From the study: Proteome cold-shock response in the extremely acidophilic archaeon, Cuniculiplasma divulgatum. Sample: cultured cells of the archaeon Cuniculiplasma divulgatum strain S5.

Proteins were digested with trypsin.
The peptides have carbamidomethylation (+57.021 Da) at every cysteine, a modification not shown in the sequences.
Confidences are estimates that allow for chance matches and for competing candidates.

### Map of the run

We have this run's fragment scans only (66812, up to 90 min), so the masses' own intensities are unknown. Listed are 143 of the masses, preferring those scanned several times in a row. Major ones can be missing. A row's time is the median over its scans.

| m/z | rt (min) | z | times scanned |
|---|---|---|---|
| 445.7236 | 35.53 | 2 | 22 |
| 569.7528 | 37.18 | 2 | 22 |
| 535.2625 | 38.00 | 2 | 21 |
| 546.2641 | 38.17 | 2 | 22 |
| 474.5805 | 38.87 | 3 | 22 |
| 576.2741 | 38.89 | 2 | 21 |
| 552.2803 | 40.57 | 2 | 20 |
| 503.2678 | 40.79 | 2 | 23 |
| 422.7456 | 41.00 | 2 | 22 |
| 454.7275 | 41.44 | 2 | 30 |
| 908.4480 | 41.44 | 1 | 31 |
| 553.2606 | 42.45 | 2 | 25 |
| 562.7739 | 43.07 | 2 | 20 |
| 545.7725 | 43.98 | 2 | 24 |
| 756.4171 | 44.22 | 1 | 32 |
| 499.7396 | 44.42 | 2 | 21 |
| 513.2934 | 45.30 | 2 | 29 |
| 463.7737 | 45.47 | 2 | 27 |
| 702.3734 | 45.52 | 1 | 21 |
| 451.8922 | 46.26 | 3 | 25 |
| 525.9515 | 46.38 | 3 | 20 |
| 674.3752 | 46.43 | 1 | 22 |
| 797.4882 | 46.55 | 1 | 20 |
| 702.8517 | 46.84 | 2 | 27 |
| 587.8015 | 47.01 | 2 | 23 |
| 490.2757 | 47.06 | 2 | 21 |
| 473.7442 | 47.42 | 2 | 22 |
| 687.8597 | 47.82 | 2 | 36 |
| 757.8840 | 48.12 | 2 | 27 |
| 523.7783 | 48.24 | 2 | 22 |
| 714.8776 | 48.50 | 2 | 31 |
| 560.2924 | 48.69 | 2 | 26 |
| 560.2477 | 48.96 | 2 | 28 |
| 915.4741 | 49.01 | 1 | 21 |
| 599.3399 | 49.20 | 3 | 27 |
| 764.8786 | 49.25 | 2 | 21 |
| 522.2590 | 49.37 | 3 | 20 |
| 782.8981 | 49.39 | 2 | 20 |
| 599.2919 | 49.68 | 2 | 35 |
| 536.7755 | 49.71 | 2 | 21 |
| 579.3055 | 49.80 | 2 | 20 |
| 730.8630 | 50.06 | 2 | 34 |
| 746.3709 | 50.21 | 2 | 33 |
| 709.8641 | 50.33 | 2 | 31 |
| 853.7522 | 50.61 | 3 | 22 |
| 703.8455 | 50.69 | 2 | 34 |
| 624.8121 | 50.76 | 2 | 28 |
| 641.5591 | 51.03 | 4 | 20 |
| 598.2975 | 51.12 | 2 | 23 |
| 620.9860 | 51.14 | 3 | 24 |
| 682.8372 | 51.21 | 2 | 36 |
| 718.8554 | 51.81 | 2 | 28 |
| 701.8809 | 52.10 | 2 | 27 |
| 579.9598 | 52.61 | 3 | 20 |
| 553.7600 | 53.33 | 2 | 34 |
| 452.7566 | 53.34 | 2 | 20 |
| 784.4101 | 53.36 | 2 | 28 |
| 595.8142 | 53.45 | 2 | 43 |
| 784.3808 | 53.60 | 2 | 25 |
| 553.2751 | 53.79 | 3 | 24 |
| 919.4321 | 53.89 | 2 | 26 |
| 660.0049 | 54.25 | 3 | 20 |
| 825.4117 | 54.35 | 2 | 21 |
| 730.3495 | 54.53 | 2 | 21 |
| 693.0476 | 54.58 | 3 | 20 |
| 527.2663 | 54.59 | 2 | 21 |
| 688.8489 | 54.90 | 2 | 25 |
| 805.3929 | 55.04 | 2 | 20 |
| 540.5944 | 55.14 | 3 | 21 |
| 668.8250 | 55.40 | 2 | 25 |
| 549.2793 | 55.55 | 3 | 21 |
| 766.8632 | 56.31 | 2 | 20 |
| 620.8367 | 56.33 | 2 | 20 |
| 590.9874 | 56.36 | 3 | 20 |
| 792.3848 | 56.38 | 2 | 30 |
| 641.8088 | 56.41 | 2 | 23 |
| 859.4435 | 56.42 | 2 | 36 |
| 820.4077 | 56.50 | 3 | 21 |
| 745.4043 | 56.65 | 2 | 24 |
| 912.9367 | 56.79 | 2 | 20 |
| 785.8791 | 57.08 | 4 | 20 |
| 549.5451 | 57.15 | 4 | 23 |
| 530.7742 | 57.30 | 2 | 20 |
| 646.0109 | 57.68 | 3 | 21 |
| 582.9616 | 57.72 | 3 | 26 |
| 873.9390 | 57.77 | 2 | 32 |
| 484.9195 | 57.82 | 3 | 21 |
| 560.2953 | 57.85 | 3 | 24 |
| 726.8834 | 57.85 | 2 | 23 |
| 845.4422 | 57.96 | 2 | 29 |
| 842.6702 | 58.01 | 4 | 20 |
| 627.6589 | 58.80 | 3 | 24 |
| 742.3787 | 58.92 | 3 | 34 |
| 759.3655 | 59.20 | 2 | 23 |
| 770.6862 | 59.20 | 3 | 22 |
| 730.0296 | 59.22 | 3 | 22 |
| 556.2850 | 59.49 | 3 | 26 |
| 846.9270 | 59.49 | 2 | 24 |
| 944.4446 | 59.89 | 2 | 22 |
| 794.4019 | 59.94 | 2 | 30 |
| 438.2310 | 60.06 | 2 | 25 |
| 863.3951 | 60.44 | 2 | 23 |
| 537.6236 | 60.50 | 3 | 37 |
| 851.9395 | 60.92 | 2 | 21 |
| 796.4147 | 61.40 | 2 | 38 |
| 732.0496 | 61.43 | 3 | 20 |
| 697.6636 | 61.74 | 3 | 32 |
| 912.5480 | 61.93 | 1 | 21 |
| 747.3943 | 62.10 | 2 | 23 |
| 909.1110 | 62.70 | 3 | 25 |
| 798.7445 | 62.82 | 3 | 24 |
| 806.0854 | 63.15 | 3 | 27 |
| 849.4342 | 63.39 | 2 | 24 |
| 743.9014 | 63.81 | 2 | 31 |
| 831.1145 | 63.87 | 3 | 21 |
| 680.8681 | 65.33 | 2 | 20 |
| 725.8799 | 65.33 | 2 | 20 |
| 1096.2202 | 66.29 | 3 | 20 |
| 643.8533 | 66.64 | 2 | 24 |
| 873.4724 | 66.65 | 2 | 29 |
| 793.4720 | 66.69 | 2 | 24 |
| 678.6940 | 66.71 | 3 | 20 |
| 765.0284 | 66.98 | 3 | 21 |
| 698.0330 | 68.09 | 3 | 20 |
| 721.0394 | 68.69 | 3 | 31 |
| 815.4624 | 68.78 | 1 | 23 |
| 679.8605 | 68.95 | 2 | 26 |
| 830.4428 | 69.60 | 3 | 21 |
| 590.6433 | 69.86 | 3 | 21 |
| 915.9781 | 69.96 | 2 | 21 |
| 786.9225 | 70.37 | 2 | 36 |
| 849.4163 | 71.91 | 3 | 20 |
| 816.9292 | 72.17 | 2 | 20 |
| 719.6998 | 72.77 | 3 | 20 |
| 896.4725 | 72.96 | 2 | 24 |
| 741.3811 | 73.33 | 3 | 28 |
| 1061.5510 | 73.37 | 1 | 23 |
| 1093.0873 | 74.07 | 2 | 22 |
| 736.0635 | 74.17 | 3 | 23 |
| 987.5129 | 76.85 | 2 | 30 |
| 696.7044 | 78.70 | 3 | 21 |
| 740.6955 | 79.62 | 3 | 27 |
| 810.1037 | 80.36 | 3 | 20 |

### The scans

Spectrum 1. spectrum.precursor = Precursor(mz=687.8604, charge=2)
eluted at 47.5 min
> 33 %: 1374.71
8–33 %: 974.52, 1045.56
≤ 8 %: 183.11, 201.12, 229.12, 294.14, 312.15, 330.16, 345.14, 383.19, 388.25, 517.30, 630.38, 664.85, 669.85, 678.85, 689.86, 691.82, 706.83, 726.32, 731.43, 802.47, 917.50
Candidates, best first: {"EVTAGDATLEQIK": 0.99}
Protein: Large ribosomal subunit protein uL11 (rpl11, A0A1N5SI78)
Assignments: 201.12 -> a2, 229.12 -> b2, 312.15 -> b3-H2O, 330.16 -> b3, 383.19 -> b4-H2O, 388.25 -> y3, 517.30 -> y4, 630.38 -> y5, 678.85 -> precursor-H2O++, 731.43 -> y6, 802.47 -> y7, 917.50 -> y8, 974.52 -> y9, 1045.56 -> y10, 1374.71 -> precursor

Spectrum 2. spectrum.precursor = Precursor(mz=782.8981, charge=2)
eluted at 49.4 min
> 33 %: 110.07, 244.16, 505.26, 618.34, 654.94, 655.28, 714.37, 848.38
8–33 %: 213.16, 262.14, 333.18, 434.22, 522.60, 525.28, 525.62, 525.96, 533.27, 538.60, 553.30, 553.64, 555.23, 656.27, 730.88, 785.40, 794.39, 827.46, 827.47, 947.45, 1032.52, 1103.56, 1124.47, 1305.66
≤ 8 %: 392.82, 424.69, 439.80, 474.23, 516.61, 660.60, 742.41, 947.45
Candidates, best first: {"KMTTAAEDVLATADK": 0.99}
Protein: Glutamate dehydrogenase (CPM_1207, A0A1N5V2F4)
Assignments: 262.14 -> y2, 333.18 -> y3, 424.69 -> b8++, 434.22 -> y4, 474.23 -> b9++, 505.26 -> y5, 533.27 -> b5, 618.34 -> y6, 848.38 -> b8, 947.45 -> b9, 1032.52 -> y10, 1103.56 -> y11, 1305.66 -> y13

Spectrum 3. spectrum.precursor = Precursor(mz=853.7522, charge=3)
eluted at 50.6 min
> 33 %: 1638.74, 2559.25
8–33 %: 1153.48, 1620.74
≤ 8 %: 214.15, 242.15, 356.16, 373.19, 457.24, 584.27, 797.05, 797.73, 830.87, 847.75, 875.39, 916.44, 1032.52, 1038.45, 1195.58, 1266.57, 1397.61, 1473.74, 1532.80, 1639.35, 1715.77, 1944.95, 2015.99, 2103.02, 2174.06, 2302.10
Candidates, best first: {"AVSQASALQNELEGEPEETKEATK": 0.90}
Protein: Large ribosomal subunit protein uL10 (rpl10, A0A1N5SI66)
Assignments: 457.24 -> b5, 797.05 -> y22+++, 847.75 -> precursor-H2O+++, 916.44 -> y16++, 1032.52 -> y9, 1944.95 -> y17, 2015.99 -> y18, 2103.02 -> y19, 2174.06 -> y20, 2302.10 -> y21, 2559.25 -> precursor

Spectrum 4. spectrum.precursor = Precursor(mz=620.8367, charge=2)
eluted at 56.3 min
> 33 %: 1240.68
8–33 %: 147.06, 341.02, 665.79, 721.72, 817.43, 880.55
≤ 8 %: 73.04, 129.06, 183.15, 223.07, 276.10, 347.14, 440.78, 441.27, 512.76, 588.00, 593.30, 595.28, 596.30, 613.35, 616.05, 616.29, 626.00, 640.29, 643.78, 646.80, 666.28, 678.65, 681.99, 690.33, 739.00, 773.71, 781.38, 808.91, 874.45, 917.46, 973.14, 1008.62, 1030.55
Candidates, best first: {"IPINILEEGDK": 0.90}
Protein: Uncharacterized protein (CSP5_1594, A0A1N5VZM3)
Assignments: 183.15 -> a2, 690.33 -> y6, 917.46 -> y8, 1030.55 -> y9, 1240.68 -> precursor

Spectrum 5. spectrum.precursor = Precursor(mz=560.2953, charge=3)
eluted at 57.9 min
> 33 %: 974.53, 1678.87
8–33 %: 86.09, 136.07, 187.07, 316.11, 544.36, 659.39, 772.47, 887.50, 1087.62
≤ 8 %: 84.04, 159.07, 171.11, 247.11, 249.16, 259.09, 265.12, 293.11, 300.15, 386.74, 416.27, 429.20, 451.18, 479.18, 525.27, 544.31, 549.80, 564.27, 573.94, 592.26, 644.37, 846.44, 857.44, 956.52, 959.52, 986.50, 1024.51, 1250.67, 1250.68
Candidates, best first: {"IGEEYISDLDQLRK": 0.99}
Protein: Glycogen phosphorylase, muscle form (PYGM, P00489, Oryctolagus cuniculus), a common contaminant
Assignments: 136.07 -> imm(Y), 171.11 -> b2, 259.09 -> int(EE), 300.15 -> b3, 316.11 -> int(GEE), 386.74 -> y6++, 429.20 -> b4, 479.18 -> int(GEEY), 544.31 -> y9++, 544.36 -> y4, 564.27 -> a5, 592.26 -> b5, 659.39 -> y5, 772.47 -> y6, 887.50 -> y7, 956.52 -> y8-H2O, 974.53 -> y8, 1087.62 -> y9, 1250.67 -> y10, 1678.87 -> precursor

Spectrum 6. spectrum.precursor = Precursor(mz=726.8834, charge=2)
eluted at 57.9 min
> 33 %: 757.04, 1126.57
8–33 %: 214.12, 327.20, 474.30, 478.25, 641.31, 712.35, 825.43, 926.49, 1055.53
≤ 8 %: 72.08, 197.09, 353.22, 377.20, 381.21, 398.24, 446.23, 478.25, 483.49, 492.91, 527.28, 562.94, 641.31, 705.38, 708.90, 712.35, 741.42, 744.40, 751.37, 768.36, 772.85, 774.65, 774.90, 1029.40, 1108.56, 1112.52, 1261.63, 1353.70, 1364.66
Candidates, best first: {"VNLAETLAYTTEK": 0.99}
Protein: Chaperone protein DnaK (dnaK, A0A1N5UXW8)
Assignments: 197.09 -> b2-NH3, 214.12 -> b2, 327.20 -> b3, 377.20 -> y3, 381.21 -> b4-NH3, 398.24 -> b4, 478.25 -> y4, 527.28 -> b5, 641.31 -> y5, 712.35 -> y6, 741.42 -> b7, 825.43 -> y7, 926.49 -> y8, 1055.53 -> y9, 1108.56 -> y10-H2O, 1126.57 -> y10, 1353.70 -> y12

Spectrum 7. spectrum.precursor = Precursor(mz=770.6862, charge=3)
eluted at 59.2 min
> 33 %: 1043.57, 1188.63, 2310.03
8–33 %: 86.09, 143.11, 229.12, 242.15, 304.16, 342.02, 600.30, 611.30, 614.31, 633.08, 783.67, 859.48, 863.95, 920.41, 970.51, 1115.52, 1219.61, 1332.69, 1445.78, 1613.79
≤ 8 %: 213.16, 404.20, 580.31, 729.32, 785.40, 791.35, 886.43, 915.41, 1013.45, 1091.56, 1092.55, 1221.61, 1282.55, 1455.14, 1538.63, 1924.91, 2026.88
Candidates, best first: {"QFHEFPELSFQEEQTEER": 0.90}
Protein: Carboxypeptidase (CPM_0649, A0A1N5TRZ1)
Assignments: 304.16 -> y2, 791.35 -> y6, 915.41 -> b7, 920.41 -> y7, 1115.52 -> b9, 1282.55 -> y10, 2310.03 -> precursor

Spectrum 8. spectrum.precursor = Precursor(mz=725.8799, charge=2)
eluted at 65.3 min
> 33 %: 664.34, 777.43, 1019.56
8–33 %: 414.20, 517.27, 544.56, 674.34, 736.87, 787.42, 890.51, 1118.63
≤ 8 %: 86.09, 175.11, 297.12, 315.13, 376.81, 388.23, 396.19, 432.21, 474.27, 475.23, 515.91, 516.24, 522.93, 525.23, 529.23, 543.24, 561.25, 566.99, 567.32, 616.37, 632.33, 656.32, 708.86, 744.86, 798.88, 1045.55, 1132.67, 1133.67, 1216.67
Candidates, best first: {"GSSTVELIFENVR": 0.99}
Protein: Acyl-CoA dehydrogenase (CSP5_1741, A0A1N5WD17)
Assignments: 315.13 -> b4-H2O, 388.23 -> y3, 414.20 -> b5-H2O, 432.21 -> b5, 517.27 -> y4, 543.24 -> b6-H2O, 561.25 -> b6, 656.32 -> b7-H2O, 664.34 -> y5, 674.34 -> b7, 777.43 -> y6, 787.42 -> b8, 890.51 -> y7, 1019.56 -> y8, 1118.63 -> y9

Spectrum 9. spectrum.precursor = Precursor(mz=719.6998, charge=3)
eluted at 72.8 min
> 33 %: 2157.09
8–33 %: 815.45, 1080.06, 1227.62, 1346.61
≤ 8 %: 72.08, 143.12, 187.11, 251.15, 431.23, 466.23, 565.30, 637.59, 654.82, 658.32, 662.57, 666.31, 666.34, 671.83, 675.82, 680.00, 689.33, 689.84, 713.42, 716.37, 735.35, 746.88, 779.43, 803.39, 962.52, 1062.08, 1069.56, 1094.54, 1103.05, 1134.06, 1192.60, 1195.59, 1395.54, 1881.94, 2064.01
Candidates, best first: {"IHPPN[+0.9840]GVVFTEDAINYLEK": 0.90}
Protein: DNA-directed RNA polymerase subunit beta (CSP5_1522, A0A1N5VUX4)
Assignments: 251.15 -> b2, 466.23 -> int(PPN[+0.9840]GV), 565.30 -> int(PPN[+0.9840]GVV), 666.34 -> y5, 671.83 -> y11++, 689.84 -> b13++, 716.37 -> b7, 779.43 -> y6, 803.39 -> b15++, 815.45 -> b8, 962.52 -> b9, 1094.54 -> y9, 1192.60 -> b11, 1195.59 -> y10, 1881.94 -> b17, 2157.09 -> precursor

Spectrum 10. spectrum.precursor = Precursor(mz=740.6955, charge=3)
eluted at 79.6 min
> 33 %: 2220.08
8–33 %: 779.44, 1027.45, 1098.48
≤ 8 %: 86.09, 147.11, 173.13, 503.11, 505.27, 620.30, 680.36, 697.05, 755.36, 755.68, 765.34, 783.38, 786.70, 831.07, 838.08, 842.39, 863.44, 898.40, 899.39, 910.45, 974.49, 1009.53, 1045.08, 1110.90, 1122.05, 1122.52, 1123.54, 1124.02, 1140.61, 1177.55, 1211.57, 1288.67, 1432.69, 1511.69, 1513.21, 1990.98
Candidates, best first: {"ETPGPVSIEVIAEDYDNMLK": 0.90}
Protein: Probable transaldolase (CPM_0838, A0A1R4A6U0)
Assignments: 505.27 -> y4, 620.30 -> y5, 783.38 -> y6, 898.40 -> y7, 910.45 -> b9, 1009.53 -> b10, 1027.45 -> y8, 1098.48 -> y9, 1211.57 -> y10, 2220.08 -> precursor

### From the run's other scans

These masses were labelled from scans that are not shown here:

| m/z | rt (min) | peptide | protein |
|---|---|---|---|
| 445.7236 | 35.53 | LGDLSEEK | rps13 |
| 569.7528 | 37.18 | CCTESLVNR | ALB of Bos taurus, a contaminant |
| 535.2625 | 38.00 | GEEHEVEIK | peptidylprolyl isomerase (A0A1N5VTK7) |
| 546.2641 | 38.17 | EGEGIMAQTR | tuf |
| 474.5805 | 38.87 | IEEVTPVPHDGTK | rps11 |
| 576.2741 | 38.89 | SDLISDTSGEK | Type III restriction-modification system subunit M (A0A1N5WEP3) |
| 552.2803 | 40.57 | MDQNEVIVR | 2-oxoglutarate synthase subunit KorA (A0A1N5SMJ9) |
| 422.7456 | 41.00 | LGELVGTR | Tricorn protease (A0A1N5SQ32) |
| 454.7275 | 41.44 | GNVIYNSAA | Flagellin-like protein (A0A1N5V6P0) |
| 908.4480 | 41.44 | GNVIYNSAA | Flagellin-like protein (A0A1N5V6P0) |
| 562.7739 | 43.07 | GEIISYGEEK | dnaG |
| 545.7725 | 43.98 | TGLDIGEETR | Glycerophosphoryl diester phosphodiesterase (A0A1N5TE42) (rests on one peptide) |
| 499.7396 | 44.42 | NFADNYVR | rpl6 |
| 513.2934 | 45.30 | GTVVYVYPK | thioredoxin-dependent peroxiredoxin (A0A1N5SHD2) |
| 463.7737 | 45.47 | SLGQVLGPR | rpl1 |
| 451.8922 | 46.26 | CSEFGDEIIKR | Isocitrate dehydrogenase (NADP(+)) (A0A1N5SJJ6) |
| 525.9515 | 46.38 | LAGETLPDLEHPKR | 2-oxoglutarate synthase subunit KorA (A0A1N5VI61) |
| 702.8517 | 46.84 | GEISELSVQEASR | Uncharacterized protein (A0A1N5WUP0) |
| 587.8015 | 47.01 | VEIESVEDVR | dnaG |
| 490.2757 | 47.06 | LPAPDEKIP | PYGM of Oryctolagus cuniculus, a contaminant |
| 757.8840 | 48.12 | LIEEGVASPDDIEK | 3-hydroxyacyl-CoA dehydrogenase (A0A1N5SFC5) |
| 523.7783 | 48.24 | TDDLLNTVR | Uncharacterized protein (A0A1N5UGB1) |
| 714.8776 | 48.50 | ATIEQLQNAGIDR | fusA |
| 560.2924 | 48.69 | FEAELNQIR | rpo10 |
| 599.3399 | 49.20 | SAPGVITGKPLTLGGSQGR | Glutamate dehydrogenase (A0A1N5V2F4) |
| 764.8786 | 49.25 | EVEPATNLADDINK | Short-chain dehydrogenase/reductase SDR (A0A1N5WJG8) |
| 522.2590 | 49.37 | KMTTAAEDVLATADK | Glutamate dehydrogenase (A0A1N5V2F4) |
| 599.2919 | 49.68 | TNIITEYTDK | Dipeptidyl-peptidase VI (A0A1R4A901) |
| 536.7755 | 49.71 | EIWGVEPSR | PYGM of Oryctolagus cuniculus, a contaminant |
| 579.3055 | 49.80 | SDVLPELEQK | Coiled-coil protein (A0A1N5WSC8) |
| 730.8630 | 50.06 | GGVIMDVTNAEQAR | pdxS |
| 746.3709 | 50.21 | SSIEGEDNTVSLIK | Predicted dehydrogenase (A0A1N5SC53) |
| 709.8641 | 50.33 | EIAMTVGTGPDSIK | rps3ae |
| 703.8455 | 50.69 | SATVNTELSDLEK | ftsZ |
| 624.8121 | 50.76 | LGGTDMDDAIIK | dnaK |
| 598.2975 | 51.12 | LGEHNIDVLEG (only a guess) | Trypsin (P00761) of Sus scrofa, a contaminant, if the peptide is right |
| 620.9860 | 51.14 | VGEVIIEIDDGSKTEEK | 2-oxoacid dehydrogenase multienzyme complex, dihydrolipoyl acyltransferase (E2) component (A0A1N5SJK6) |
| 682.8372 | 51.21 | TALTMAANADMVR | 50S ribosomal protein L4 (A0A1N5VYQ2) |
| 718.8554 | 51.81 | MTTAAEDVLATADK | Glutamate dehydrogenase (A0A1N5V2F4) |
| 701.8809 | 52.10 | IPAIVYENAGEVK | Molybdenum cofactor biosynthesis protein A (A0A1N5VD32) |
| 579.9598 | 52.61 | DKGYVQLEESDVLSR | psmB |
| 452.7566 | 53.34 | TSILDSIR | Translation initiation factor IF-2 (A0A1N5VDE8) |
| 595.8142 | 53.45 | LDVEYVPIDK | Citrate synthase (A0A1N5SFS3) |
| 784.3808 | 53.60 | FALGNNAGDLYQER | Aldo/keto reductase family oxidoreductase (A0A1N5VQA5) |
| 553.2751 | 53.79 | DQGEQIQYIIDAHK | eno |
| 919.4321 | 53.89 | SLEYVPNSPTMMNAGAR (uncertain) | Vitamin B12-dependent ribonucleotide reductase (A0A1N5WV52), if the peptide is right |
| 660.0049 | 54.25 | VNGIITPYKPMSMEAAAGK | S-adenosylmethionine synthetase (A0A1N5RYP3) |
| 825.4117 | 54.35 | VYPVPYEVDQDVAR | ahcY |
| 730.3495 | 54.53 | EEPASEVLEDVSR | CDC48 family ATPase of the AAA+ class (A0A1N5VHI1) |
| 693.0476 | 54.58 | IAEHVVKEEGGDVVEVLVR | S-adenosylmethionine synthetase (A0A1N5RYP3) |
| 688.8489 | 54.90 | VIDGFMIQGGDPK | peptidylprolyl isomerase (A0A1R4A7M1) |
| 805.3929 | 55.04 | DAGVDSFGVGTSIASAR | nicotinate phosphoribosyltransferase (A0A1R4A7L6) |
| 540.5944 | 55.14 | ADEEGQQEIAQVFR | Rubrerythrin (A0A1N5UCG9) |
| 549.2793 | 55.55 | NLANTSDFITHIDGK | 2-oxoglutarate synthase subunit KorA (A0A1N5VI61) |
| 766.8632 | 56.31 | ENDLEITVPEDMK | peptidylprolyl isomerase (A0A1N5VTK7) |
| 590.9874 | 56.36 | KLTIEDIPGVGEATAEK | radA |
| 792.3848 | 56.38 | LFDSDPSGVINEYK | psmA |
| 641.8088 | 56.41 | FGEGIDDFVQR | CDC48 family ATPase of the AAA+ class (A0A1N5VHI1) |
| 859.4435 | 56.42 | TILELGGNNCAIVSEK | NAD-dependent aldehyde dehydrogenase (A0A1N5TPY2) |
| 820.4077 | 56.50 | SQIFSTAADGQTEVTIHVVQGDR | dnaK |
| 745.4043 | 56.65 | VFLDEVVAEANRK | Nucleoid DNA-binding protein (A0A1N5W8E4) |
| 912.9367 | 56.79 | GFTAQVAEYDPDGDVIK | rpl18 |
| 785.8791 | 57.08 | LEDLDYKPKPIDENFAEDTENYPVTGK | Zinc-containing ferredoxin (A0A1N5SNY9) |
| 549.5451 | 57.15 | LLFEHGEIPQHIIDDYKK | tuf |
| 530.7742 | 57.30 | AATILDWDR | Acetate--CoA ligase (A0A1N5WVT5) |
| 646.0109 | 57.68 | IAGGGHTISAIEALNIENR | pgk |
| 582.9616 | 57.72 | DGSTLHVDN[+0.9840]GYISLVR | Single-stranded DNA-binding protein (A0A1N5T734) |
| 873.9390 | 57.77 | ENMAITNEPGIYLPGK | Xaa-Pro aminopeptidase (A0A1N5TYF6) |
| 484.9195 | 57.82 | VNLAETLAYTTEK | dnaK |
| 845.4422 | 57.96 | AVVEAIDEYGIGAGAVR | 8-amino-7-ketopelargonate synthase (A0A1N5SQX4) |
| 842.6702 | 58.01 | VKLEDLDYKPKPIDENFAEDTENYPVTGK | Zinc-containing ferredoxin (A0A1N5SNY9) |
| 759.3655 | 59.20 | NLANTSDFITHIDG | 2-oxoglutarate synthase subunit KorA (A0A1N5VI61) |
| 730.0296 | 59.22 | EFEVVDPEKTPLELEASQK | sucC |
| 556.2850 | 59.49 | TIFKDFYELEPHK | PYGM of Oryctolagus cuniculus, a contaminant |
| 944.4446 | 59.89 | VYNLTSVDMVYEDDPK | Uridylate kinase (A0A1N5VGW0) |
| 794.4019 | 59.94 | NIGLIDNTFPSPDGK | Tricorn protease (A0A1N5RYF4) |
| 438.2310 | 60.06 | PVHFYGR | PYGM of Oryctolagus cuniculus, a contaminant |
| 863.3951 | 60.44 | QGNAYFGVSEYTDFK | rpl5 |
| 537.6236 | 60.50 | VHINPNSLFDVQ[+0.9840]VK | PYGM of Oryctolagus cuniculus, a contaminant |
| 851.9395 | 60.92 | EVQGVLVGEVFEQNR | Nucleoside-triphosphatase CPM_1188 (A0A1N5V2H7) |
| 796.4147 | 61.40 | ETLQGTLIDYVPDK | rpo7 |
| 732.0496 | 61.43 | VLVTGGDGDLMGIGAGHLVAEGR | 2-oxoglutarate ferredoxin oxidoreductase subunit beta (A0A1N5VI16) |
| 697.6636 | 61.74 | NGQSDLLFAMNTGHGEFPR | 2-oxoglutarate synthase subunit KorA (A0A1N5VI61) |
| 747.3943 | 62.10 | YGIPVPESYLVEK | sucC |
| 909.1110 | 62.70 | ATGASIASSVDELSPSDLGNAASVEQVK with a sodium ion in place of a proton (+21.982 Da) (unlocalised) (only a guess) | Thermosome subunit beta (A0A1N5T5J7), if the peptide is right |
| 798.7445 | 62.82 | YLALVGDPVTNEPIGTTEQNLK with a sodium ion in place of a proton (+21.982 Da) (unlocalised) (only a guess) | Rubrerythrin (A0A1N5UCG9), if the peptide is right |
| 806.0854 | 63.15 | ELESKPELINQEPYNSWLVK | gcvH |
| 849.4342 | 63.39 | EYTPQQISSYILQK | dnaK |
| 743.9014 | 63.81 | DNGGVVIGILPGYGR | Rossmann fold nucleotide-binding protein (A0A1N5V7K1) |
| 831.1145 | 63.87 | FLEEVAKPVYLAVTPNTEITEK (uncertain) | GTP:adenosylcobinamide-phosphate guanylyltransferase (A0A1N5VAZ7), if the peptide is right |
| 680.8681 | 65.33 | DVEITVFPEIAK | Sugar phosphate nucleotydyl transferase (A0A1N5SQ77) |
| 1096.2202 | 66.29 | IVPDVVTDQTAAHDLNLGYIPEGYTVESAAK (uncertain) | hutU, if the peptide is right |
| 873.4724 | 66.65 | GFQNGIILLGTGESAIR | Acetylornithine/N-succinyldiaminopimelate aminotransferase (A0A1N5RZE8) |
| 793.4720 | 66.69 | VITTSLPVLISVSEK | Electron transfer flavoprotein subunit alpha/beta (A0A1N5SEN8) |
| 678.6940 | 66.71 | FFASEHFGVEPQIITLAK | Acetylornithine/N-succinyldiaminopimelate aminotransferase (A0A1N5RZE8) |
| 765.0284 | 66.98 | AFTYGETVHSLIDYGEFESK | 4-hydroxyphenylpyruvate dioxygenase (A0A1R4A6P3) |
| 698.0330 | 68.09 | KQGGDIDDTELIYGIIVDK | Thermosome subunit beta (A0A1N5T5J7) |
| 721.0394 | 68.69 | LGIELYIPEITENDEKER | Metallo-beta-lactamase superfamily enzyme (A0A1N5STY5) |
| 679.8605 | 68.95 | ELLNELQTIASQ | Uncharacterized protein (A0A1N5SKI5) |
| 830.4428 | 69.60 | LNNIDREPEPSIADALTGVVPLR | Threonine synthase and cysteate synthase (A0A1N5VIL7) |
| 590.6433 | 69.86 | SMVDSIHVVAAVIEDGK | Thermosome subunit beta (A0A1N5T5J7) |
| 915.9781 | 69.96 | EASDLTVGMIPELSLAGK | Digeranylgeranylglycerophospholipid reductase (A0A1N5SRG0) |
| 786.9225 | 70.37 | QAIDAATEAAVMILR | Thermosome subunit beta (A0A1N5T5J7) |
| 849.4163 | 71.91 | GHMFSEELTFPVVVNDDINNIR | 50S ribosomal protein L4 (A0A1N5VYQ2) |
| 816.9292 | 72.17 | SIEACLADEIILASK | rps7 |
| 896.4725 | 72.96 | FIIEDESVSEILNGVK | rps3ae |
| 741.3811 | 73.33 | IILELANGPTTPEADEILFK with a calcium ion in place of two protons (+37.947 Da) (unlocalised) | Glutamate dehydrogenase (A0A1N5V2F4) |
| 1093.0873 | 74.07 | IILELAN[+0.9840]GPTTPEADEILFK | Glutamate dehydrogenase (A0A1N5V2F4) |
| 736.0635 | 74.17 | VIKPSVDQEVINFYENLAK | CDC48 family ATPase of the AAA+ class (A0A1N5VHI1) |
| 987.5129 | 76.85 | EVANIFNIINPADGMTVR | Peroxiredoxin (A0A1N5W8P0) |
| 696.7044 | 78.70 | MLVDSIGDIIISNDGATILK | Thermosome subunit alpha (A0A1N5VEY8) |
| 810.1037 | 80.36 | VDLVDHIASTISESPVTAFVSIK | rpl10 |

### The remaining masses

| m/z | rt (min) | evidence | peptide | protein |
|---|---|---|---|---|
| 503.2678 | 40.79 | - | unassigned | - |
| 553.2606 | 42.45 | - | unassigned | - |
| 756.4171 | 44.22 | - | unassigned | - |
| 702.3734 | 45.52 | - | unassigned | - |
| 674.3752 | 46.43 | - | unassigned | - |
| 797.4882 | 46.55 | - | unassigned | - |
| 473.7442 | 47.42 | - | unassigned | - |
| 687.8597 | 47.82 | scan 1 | EVTAGDATLEQIK | rpl11 |
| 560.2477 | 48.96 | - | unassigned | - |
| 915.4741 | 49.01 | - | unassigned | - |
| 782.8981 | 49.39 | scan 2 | KMTTAAEDVLATADK | Glutamate dehydrogenase (A0A1N5V2F4) |
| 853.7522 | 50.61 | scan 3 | AVSQASALQNELEGEPEETKEATK | rpl10 |
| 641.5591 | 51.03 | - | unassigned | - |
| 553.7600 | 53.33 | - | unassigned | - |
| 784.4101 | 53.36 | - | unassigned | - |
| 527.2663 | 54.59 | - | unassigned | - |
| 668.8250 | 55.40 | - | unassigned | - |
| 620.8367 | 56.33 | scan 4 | IPINILEEGDK | Uncharacterized protein (A0A1N5VZM3) |
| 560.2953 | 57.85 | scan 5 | IGEEYISDLDQLRK | PYGM of Oryctolagus cuniculus, a contaminant |
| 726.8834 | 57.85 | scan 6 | VNLAETLAYTTEK | dnaK |
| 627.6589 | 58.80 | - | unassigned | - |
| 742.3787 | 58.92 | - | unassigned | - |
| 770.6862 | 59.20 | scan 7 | QFHEFPELSFQEEQTEER | Carboxypeptidase (A0A1N5TRZ1) |
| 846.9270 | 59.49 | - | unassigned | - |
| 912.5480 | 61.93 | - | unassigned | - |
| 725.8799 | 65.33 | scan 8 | GSSTVELIFENVR | Acyl-CoA dehydrogenase (A0A1N5WD17) |
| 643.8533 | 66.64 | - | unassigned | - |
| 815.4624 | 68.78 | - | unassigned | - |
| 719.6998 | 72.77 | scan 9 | IHPPN[+0.9840]GVVFTEDAINYLEK | DNA-directed RNA polymerase subunit beta (A0A1N5VUX4) |
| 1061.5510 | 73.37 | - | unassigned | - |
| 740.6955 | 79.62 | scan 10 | ETPGPVSIEVIAEDYDNMLK | Probable transaldolase (A0A1R4A6U0) |

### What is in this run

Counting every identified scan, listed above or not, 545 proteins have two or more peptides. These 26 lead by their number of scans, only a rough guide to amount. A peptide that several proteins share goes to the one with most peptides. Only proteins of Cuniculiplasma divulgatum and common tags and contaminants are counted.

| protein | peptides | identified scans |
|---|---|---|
| Glycogen phosphorylase, muscle form (PYGM, P00489, Oryctolagus cuniculus), a common contaminant | 70 | 150 |
| Elongation factor 1-alpha (tuf, A0A1N5VKZ6) | 36 | 83 |
| Thermosome subunit alpha (CPM_1359, A0A1N5VEY8) | 32 | 82 |
| Thermosome subunit beta (CSP5_0468, A0A1N5T5J7) | 34 | 81 |
| Glutamate dehydrogenase (CPM_1207, A0A1N5V2F4) | 34 | 68 |
| S-adenosylmethionine synthetase (CPM_0006, A0A1N5RYP3) | 23 | 55 |
| CDC48 family ATPase of the AAA+ class (CPM_1373, A0A1N5VHI1) | 26 | 45 |
| Elongation factor 2 (fusA, A0A1N5VJN9) | 25 | 42 |
| Chaperone protein DnaK (dnaK, A0A1N5UXW8) | 24 | 42 |
| aconitate hydratase (CPM_0277, A0A1R4A5B9) | 19 | 42 |
| 2-oxoglutarate synthase subunit KorA (CSP5_0284, A0A1N5SMJ9) | 19 | 41 |
| DNA-directed RNA polymerase subunit Rpo1N (rpo1N, A0A1N5VUE4) | 24 | 35 |
| 2-oxoacid dehydrogenase multienzyme complex, dihydrolipoyl acyltransferase (E2) component (CSP5_0254, A0A1N5SJK6) | 18 | 34 |
| DNA-directed RNA polymerase subunit beta (CSP5_1522, A0A1N5VUX4) | 22 | 33 |
| A-type ATP synthase subunit A (atpA, A0A1N5S1F9) | 16 | 32 |
| FeS assembly protein SufD (CPM_0642, A0A1N5TRT7) | 13 | 32 |
| Succinate--CoA ligase [ADP-forming] subunit beta (sucC, A0A1N5VES4) | 21 | 31 |
| Type III restriction-modification system subunit M (CSP5_1792, A0A1N5WEL5) | 22 | 30 |
| Vitamin B12-dependent ribonucleotide reductase (CPM_1941, A0A1N5WV52) | 21 | 30 |
| 2-oxoglutarate synthase subunit KorA (CPM_1378, A0A1N5VI61) | 17 | 29 |
| Digeranylgeranylglycerophospholipid reductase (CSP5_0326, A0A1N5SRG0) | 16 | 27 |
| Tricorn protease (CSP5_0309, A0A1N5SQ32) | 19 | 26 |
| Rubrerythrin (CPM_0888, A0A1N5UCG9) | 10 | 26 |
| peptidylprolyl isomerase (CPM_1476, A0A1N5VTK7) | 13 | 25 |
| Molybdenum cofactor biosynthesis protein A (CPM_1325, A0A1N5VD32) | 16 | 24 |
| Sulfide:quinone oxidoreductase (CPM_1392, A0A1N5VJ58) | 15 | 24 |

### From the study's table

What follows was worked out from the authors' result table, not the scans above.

Proteome of cultured Cuniculiplasma divulgatum cells at optimal temperature and after cold shock [1-373 of 746]

Cuniculiplasma divulgatum is an acidophilic archaeon of the order Thermoplasmatales that is common in acidic, low-to-moderate temperature settings such as acid mine drainage, and it lives by taking up and breaking down peptides. Cultures of the type strain were grown to exponential phase at 37 °C, and half of each culture was then held in an ice-water bath at 0 °C for 3 h. Cells from both conditions were broken by bead-beating and the soluble intracellular proteins were measured together.

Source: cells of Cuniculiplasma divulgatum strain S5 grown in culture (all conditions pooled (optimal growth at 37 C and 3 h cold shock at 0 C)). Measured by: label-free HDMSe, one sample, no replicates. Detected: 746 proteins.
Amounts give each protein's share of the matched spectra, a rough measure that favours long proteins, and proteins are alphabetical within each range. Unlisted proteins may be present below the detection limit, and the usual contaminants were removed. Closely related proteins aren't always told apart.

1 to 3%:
  CPM_0006 S-adenosylmethionine synthetase
  CPM_1207 Glutamate dehydrogenase
  CPM_1359 Thermosome subunit alpha
  CSP5_0468 Thermosome subunit beta
  tuf Elongation factor 1-alpha

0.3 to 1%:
  ahcY Adenosylhomocysteinase
  atpA V-type ATP synthase alpha chain
  CPM_0018 Acetylornithine/N-succinyldiaminopimelate aminotransferase
  CPM_0172 3-hydroxyacyl-CoA dehydrogenase
  CPM_0370 Phosphomannomutase/phosphoglucomutase
  CPM_0400 Aminopeptidase specific for acidic amino acids
  CPM_0403 Malate dehydrogenase
  CPM_0454 Single-stranded DNA-binding protein
  CPM_0623 NAD-dependent aldehyde dehydrogenase
  CPM_0640 FeS assembly ATPase SufC
  CPM_0641 FeS assembly protein SufB
  CPM_0642 FeS assembly protein SufD
  CPM_0812 Succinyl-diaminopimelate desuccinylase
  CPM_0883 Peroxiredoxin
  CPM_0888 Rubrerythrin
  CPM_1325 Molybdenum cofactor biosynthesis protein A
  CPM_1334 1-pyrroline-5-carboxylate dehydrogenase
  CPM_1373 CDC48 family ATPase of the AAA+ class
  CPM_1378 2-oxoglutarate ferredoxin oxidoreductase subunit alpha
  CPM_1392 Sulfide:quinone oxidoreductase
  CPM_1476 FKBP-type peptidyl-prolyl cis-trans isomerase
  CPM_1570 50S ribosomal protein L3p
  CPM_1598 DUF302 domain-containing protein
  CPM_1683 Nucleoid DNA-binding protein
  CPM_1688 Peroxiredoxin
  CPM_1872 Electron transfer flavoprotein subunit alpha
  CPM_1941 Vitamin B12-dependent ribonucleotide reductase
  CPM_1948 Mandelate racemase subfamily of enolase superfamily enzyme
  CSP5_0003 Tricorn protease
  CSP5_0149 Metalloendopeptidase
  CSP5_0230 UPF0219 protein CSP5_0230
  CSP5_0254 2-oxoacid dehydrogenase multienzyme complex_ dihydrolipoyl acyltransferase (E2) component
  CSP5_0255 2-oxoacid dehydrogenase multienzyme complex_ 2-oxoacid decarboxylase (E1) component subunit beta
  CSP5_0284 2-oxoacid ferredoxin oxidoreductase subunit gamma-alpha
  CSP5_0308 Aconitate hydratase
  CSP5_0309 Tricorn protease
  CSP5_0319 8-amino-7-ketopelargonate synthase
  CSP5_0326 Digeranylgeranylglycerophospholipid reductase
  CSP5_0443 mRNA 3'-end processing factor
  CSP5_0502 Aminopeptidase
  CSP5_0530 2-aminoadipate transaminase
  CSP5_0782 von Willebrand factor type A protein (VWA)
  CSP5_1304 Lactaldehyde dehydrogenase/glycolaldehyde dehydrogenase
  CSP5_1363 Acetyl-CoA C-acetyltransferase
  CSP5_1378 2-oxoglutarate ferredoxin oxidoreductase subunit beta
  CSP5_1439 Type I restriction-modification system subunit R
  CSP5_1521 DNA-directed RNA polymerase subunit
  CSP5_1522 DNA-directed RNA polymerase subunit beta
  CSP5_1526 Putative methylthioribose-1-phosphate isomerase
  CSP5_1579 50S ribosomal protein L4p
  CSP5_1609 Aminopeptidase
  CSP5_1640 CRISPR-associated protein Csb1
  CSP5_1741 Acyl-CoA dehydrogenase
  CSP5_1792 Type III restriction-modification system subunit M
  CSP5_2000 Aminopeptidase
  dnaG DNA primase DnaG
  dnaK Chaperone protein DnaK
  fusA Elongation factor 2
  hutU Probable urocanate hydratase
  ileS Isoleucine--tRNA ligase
  ilvE Branched-chain-amino-acid aminotransferase
  radA DNA repair and recombination protein RadA
  rpl1 50S ribosomal protein L1
  rpl10 50S ribosomal protein L10
  rpl11 50S ribosomal protein L11
  rpl12 50S ribosomal protein L12
  rpl6 50S ribosomal protein L6
  rpoA2 DNA-directed RNA polymerase subunit A''
  sucC Succinate--CoA ligase

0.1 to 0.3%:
  adkA Adenylate kinase
  alaS Alanine--tRNA ligase
  albA DNA/RNA-binding protein Alba
  aspS Aspartate--tRNA(Asp) ligase
  atpB V-type ATP synthase beta chain
  CPM_0005 Bifunctional phosphoribosylaminoimidazolecarboxamide formyltransferase/IMP cyclohydrolase
  CPM_0020 Acyl-coenzyme A synthetase/AMP-(Fatty) acid ligase
  CPM_0031 Phospholipase D/transphosphatidylase
  CPM_0109 Gluconolactonase
  CPM_0174 Thiol-disulfide isomerase or thioredoxin
  CPM_0177 Isochorismatase family protein
  CPM_0190 Transcription antiterminator NusG
  CPM_0208 Glutamate formiminotransferase
  CPM_0209 Formimidoyltetrahydrofolate cyclodeaminase
  CPM_0219 Dihydrolipoyl dehydrogenase
  CPM_0253 2-oxoacid ferredoxin oxidoreductase subunit beta
  CPM_0273 Zinc-containing ferredoxin
  CPM_0274 Phosphoribosylaminoimidazole synthetase
  CPM_0276 NifX family protein
  CPM_0280 CDGSH-type zinc finger domain protein
  CPM_0283 TPR repeats containing protein
  CPM_0300 ATP-grasp superfamily enzyme
  CPM_0303 Amino acid-binding ACT domain protein
  CPM_0329 SBDS family ribosome maturation protein
  CPM_0352 Oxidoreductase
  CPM_0356 CBS domain protein
  CPM_0402 GvpD gas vesicle protein_ contains RecA/KaiC family ATPase domain
  CPM_0410 Glycine dehydrogenase subunit 1
  CPM_0412 Replication factor A small subunit
  CPM_0413 Replication factor A large subunit
  CPM_0417 Nucleoside-diphosphate-sugar epimerase
  CPM_0431 NUDIX family hydrolase
  CPM_0467 Pyruvate dehydrogenase (Quinone)
  CPM_0476 U62 family protease subunit B
  CPM_0477 CBS domain protein
  CPM_0478 Glycine hydroxymethyltransferase
  CPM_0484 DNA polymerase
  CPM_0496 Transcriptional regulator
  CPM_0519 Pyruvate phosphate dikinase
  CPM_0552 Uncharacterized protein
  CPM_0588 DNA gyrase subunit B
  CPM_0589 DNA gyrase subunit A
  CPM_0592 UbiD family decarboxylase
  CPM_0625 ArsA family efflux pump ATPase
  CPM_0632 Isovaleryl-CoA dehydrogenase
  CPM_0635 Bifunctional phosphoglucose/phosphomannose isomerase
  CPM_0638 Nucleoside-diphosphate-sugar epimerase
  CPM_0643 Cysteine desulfurase
  CPM_0649 Carboxypeptidase
  CPM_0792 Transcriptional activator TenA
  CPM_0858 Thioredoxin reductase
  CPM_0859 Thiol-disulfide isomerase or thioredoxin
  CPM_0865 PRC-barrel domain protein
  CPM_0889 DUF3501 family protein
  CPM_0895 Alcohol dehydrogenase (NADP+)
  CPM_0924 Chaperonin Hsp20
  CPM_0926 Uncharacterized protein
  CPM_1013 Nucleoside-diphosphate-sugar epimerase
  CPM_1016 Phosphoheptose isomerase
  CPM_1062 Aldo/keto reductase
  CPM_1084 3_4-dihydroxy-2-butanone 4-phosphate synthase
  CPM_1093 Predicted small metal-binding protein
  CPM_1099 TPR repeats containing protein
  CPM_1122 Aldo/keto reductase family oxidoreductase
  CPM_1135 Predicted metal-dependent RNase
  CPM_1137 CBS domain protein
  CPM_1139 Uncharacterized protein
  CPM_1148 Zinc finger protein
  CPM_1154 Predicted ESCRT-III/Snf7 family cell division protein
  CPM_1175 30S ribosomal protein S17e
  CPM_1188 Nucleoside-triphosphatase CPM_1188
  CPM_1198 Transcriptional regulator
  CPM_1305 Uncharacterized protein
  CPM_1318 30S ribosomal protein S15p
  CPM_1329 Short-chain dehydrogenase/reductase SDR
  CPM_1332 Short-chain dehydrogenase/reductase SDR
  CPM_1340 Translation initiation factor IF-2
  CPM_1356 Ornithine carbamoyltransferase
  CPM_1361 Predicted nucleic-acid-binding protein containing a Zn-ribbon
  CPM_1386 HSP20 family molecular chaperone
  CPM_1414 Chromate reductase_ Class I_ flavoprotein
  CPM_1464 Aldo/keto reductase family oxidoreductase
  CPM_1477 Pyruvate kinase
  CPM_1547 50S ribosomal protein L15p
  CPM_1560 30S ribosomal protein S17p
  CPM_1567 50S ribosomal protein L2p
  CPM_1692 Twin-arginine translocase subunit TatA
  CPM_1714 Carbamate kinase
  CPM_1715 DUF302 domain-containing protein
  CPM_1729 Arginyl-tRNA synthetase
  CPM_1790 Lipid/polyisoprenoid-binding YceI-like domain-containing protein
  CPM_1833 UspA family nucleotide-binding protein
  CPM_1834 Aspartate ammonia-lyase
  CPM_1841 Beta-hydroxyacid dehydrogenase
  CPM_1873 Electron transfer flavoprotein subunit beta
  CPM_1880 Maltose alpha-D-glucosyltransferase/alpha-amylase
  CPM_1883 Iron-sulfur cluster carrier protein
  CPM_1895 Glutamine synthetase
  CPM_1896 30S ribosomal protein S19e
  CPM_1897 DNA-binding protein CPM_1897
  CPM_1905 Coiled-coil protein
  CPM_1945 Glycine/serine hydroxymethyltransferase
  CPM_1947 KaiC family protein
  csl4 Exosome complex component Csl4
  CSP5_0015 Valyl-tRNA synthetase
  CSP5_0085 Adenine specific DNA methylase Mod
  CSP5_0163 Predicted dehydrogenase
  CSP5_0196 Electron transfer flavoprotein subunit alpha/beta
  CSP5_0202 Cystathionine beta-lyase/cystathionine gamma-synthase
  CSP5_0210 Citrate synthase
  CSP5_0227 Peroxiredoxin
  CSP5_0229 Acetyl-CoA C-acyltransferase
  CSP5_0244 Threonine dehydratase
  CSP5_0248 Isocitrate dehydrogenase
  CSP5_0256 2-oxoacid dehydrogenase multienzyme complex_ 2-oxoacid decarboxylase (E1) component subunit alpha
  CSP5_0260 Prolyl oligopeptidase
  CSP5_0266 NADPH:quinone reductase or related Zn-dependent oxidoreductase
  CSP5_0318 Sugar phosphate nucleotydyl transferase
  CSP5_0329 Glycyl-tRNA synthetase
  CSP5_0340 PepT family ABC transporter ATPase
  CSP5_0353 Metallo-beta-lactamase superfamily enzyme
  CSP5_0355 3-ketoacyl-(Acyl-carrier-protein) reductase
  CSP5_0368 DNA-directed RNA polymerase subunit F
  CSP5_0374 NAD-dependent aldehyde dehydrogenase
  CSP5_0375 Thiamine pyrophosphate-dependent enzyme
  CSP5_0439 Glycine dehydrogenase subunit 2
  CSP5_0470 Acyl-CoA dehydrogenase
  CSP5_0486 Succinate dehydrogenase/fumarate reductase subunit A
  CSP5_0699 Cystathionine gamma-synthase
  CSP5_0704 dTDP-glucose 4_6-dehydratase/4-epimerase
  CSP5_0705 SAM-dependent methyltransferase
  CSP5_0708 Glucose 1-dehydrogenase
  CSP5_0737 Xaa-Pro aminopeptidase
  CSP5_0778 Acryloyl-coenzyme A reductase
  CSP5_0787 Glucosamine 6-phosphate synthase
  CSP5_0801 Homogentisate 1_2-dioxygenase
  CSP5_0803 4-hydroxyphenylpyruvate dioxygenase
  CSP5_0812 Aminotransferase
  CSP5_0830 SelB-II domain-containing translation elongation factor
  CSP5_0833 Asparaginyl-tRNA synthetase
  CSP5_0841 Transaldolase
  CSP5_0842 Transketolase subunit B
  CSP5_0959 Class V aminotransferase
  CSP5_1067 PepT family ABC transporter substrate-binding component
  CSP5_1069 PepT family ABC transporter ATPase
  CSP5_1079 FAD synthetase
  CSP5_1082 HD superfamily phosphohydrolase
  CSP5_1096 Hydroxymethylglutaryl-CoA reductase
  CSP5_1138 Cyclophilin type peptidyl-prolyl cis-trans isomerase
  CSP5_1139 Nicotinate phosphoribosyltransferase
  CSP5_1152 Uncharacterized protein
  CSP5_1155 Uncharacterized protein
  CSP5_1202 Endoribonuclease L-PSP
  CSP5_1255 Flagellin-like protein
  CSP5_1258 Rossmann fold nucleotide-binding protein
  CSP5_1267 DNA-directed RNA polymerase subunit E
  CSP5_1275 Lhr-like helicase
  CSP5_1302 Alpha-glucosidase
  CSP5_1317 TPR repeats containing protein
  CSP5_1320 Single-stranded DNA-specific exonuclease RecJ
  CSP5_1323 Oligosaccharyltransferase AglB
  CSP5_1361 Thymidylate synthase ThyX
  CSP5_1377 Uridylate kinase
  CSP5_1406 PilT family ATPase
  CSP5_1437 Type I restriction-modification system subunit M
  CSP5_1451 Ala-tRNA(Pro) hydrolase
  CSP5_1499 2-methylcitrate dehydratase
  CSP5_1504 Inositol-phosphate phosphatase
  CSP5_1525 Metalloendopeptidase
  CSP5_1568 50S ribosomal protein L24p
  CSP5_1625 Heavy metal reductase
  CSP5_1658 Uncharacterized protein
  CSP5_1665 Glucosamine--fructose-6-phosphate aminotransferase
  CSP5_1668 Enolase superfamily enzyme
  CSP5_1679 Dipeptidyl-peptidase VI
  CSP5_1710 Translation initiation factor aIF2 subunit gamma
  CSP5_1793 Type III restriction-modification system subunit M
  CSP5_1827 DUF302 domain-containing protein
  CSP5_1858 Short-chain dehydrogenase/reductase SDR
  CSP5_1866 NADH:flavin oxidoreductase
  CSP5_1868 Ribose-phosphate pyrophosphokinase
  CSP5_1908 Aminopeptidase
  CSP5_1953 Citrate synthase
  CSP5_1966 Orotidine-5'-phosphate decarboxylase
  CSP5_1971 Acylaminoacyl-peptidase
  CSP5_1988 Aldo/keto reductase family oxidoreductase
  CSP5_1989 Acetyl-coenzyme A synthetase
  CSP5_1998 Uncharacterized protein
  CSP5_2011 Glycine cleavage system T protein (Aminomethyltransferase)
  ef1b Elongation factor 1-beta
  eno Enolase
  fbp Fructose-1_6-bisphosphate aldolase/phosphatase
  fhs Formate--tetrahydrofolate ligase
  fni Isopentenyl-diphosphate delta-isomerase
  ftsZ Cell division protein FtsZ
  gap Glyceraldehyde-3-phosphate dehydrogenase
  gatE Glutamyl-tRNA(Gln) amidotransferase subunit E
  gcvH Probable glycine cleavage system H protein
  grpE Protein GrpE
  guaB Inosine-5'-monophosphate dehydrogenase
  hemA Glutamyl-tRNA reductase
  lysS Lysine--tRNA ligase
  metG Methionine--tRNA ligase
  mptA GTP cyclohydrolase MptA
  mqnD 1_4-dihydroxy-6-naphtoate synthase
  msrA Peptide methionine sulfoxide reductase MsrA
  mtnP S-methyl-5'-thioadenosine phosphorylase
  pckG Phosphoenolpyruvate carboxykinase
  pcn DNA polymerase sliding clamp
  pdxS Pyridoxal 5'-phosphate synthase subunit PdxS
  pfdA Prefoldin subunit alpha
  pfdB Prefoldin subunit beta
  pgk Phosphoglycerate kinase
  ppa Inorganic pyrophosphatase
  prf1 Peptide chain release factor subunit 1
  prpB 2-methylisocitrate lyase
  psmA Proteasome subunit alpha
  psmB Proteasome subunit beta
  purA Adenylosuccinate synthetase
  purC Phosphoribosylaminoimidazole-succinocarboxamide synthase
  pyrB Aspartate carbamoyltransferase
  pyrG CTP synthase
  rad50 DNA double-strand break repair Rad50 ATPase
  rpl18 50S ribosomal protein L18
  rpl18e 50S ribosomal protein L18e
  rpl23 50S ribosomal protein L23
  rpl31e 50S ribosomal protein L31e
  rpl44e 50S ribosomal protein L44e
  rpl5 50S ribosomal protein L5
  rpl7ae 50S ribosomal protein L7Ae
  rpoD DNA-directed RNA polymerase subunit D
  rpoN DNA-directed RNA polymerase subunit N
  rps10 30S ribosomal protein S10
  rps11 30S ribosomal protein S11
  rps12 30S ribosomal protein S12
  rps13 30S ribosomal protein S13
  rps2 30S ribosomal protein S2
  rps24e 30S ribosomal protein S24e
  rps3 30S ribosomal protein S3
  rps3ae 30S ribosomal protein S3Ae
  rps4 30S ribosomal protein S4
  rps4e 30S ribosomal protein S4e
  rps5 30S ribosomal protein S5
  rps6e 30S ribosomal protein S6e
  rps7 30S ribosomal protein S7
  rps8 30S ribosomal protein S8
  rps8e 30S ribosomal protein S8e
  rps9 30S ribosomal protein S9
  rrp41 Exosome complex component Rrp41
  rrp42 Exosome complex component Rrp42
  serS Serine--tRNA ligase
  smc Chromosome partition protein Smc
  speE Polyamine aminopropyltransferase
  srp54 Signal recognition particle 54 kDa protein
  sucD Succinate--CoA ligase
  tbp TATA-box-binding protein
  tfb Transcription initiation factor IIB
  thrS Threonine--tRNA ligase
  topA DNA topoisomerase 1

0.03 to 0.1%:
  apgM 2_3-bisphosphoglycerate-independent phosphoglycerate mutase
  CPM_0247 Predicted CoA-binding protein
  CPM_0289 Threonyl-and alanyl-tRNA synthetase second additional domain
  CPM_0388 dTDP-4-dehydrorhamnose reductase
  CPM_0583 ROK family protein
  CPM_0835 Malate dehydrogenase (Oxaloacetate-decarboxylating)
  CPM_0848 Glucoamylase
  CPM_0852 Acetyl-CoA C-acetyltransferase
  CPM_0855 Cysteine synthase A
  CPM_1015 D-glycero-D-manno-heptose 7-phosphate kinase
  CPM_1147 Zinc ribbon domain protein
  CPM_1461 Uncharacterized protein
  CPM_1665 Aldo/keto reductase family oxidoreductase
  CSP5_0011 NAD dependent epimerase/dehydratase family
  CSP5_0013 D-aminoacyl-tRNA deacylase
  CSP5_0121 Type III restriction protein subunit R
  CSP5_0192 Predicted GTPase_ probable translation factor
  CSP5_0550 Coenzyme A biosynthesis bifunctional protein CoaBC
  CSP5_0805 Thioredoxin domain protein
  CSP5_0843 Transketolase subunit A
  CSP5_1064 Coenzyme A transferase
  CSP5_1114 FeCT family ABC transporter ATPase
  CSP5_1125 Nucleoside-diphosphate-sugar epimerase
  CSP5_1158 Rhodanese-related sulfurtransferase
  CSP5_1220 DUF5678 domain-containing protein
  CSP5_1283 MoxR-like ATPase
  CSP5_1289 Ribokinase
  CSP5_1438 Type I restriction-modification system subunit S
  CSP5_1452 Folylpolyglutamate synthase/dihydrofolate synthase
  CSP5_1845 Uncharacterized protein
  CSP5_1916 FAD dependent oxidoreductase
  CSP5_1968 Mannose-1-phosphate guanyltransferase
  cysS Cysteine--tRNA ligase
  eif5a Translation initiation factor 5A
  gltX Glutamate--tRNA ligase
  menC o-succinylbenzoate synthase
  purL Phosphoribosylformylglycinamidine synthase subunit PurL
  rpl10e 50S ribosomal protein L10e
  rpl24e 50S ribosomal protein L24e
  rpl30 50S ribosomal protein L30

The beta subunit of the thermosome, the archaeal chaperonin, leads the list, followed closely by glutamate dehydrogenase, the thermosome alpha subunit, elongation factor 1-alpha and S-adenosylmethionine synthetase. Glutamate dehydrogenase, 2-oxoacid ferredoxin oxidoreductases, tricorn proteases and aminopeptidases ranking high fits a peptide-degrading lifestyle, in which glutamate from scavenged protein is deaminated and fed into the citric acid cycle. Optimally grown and cold-shocked cells are combined here.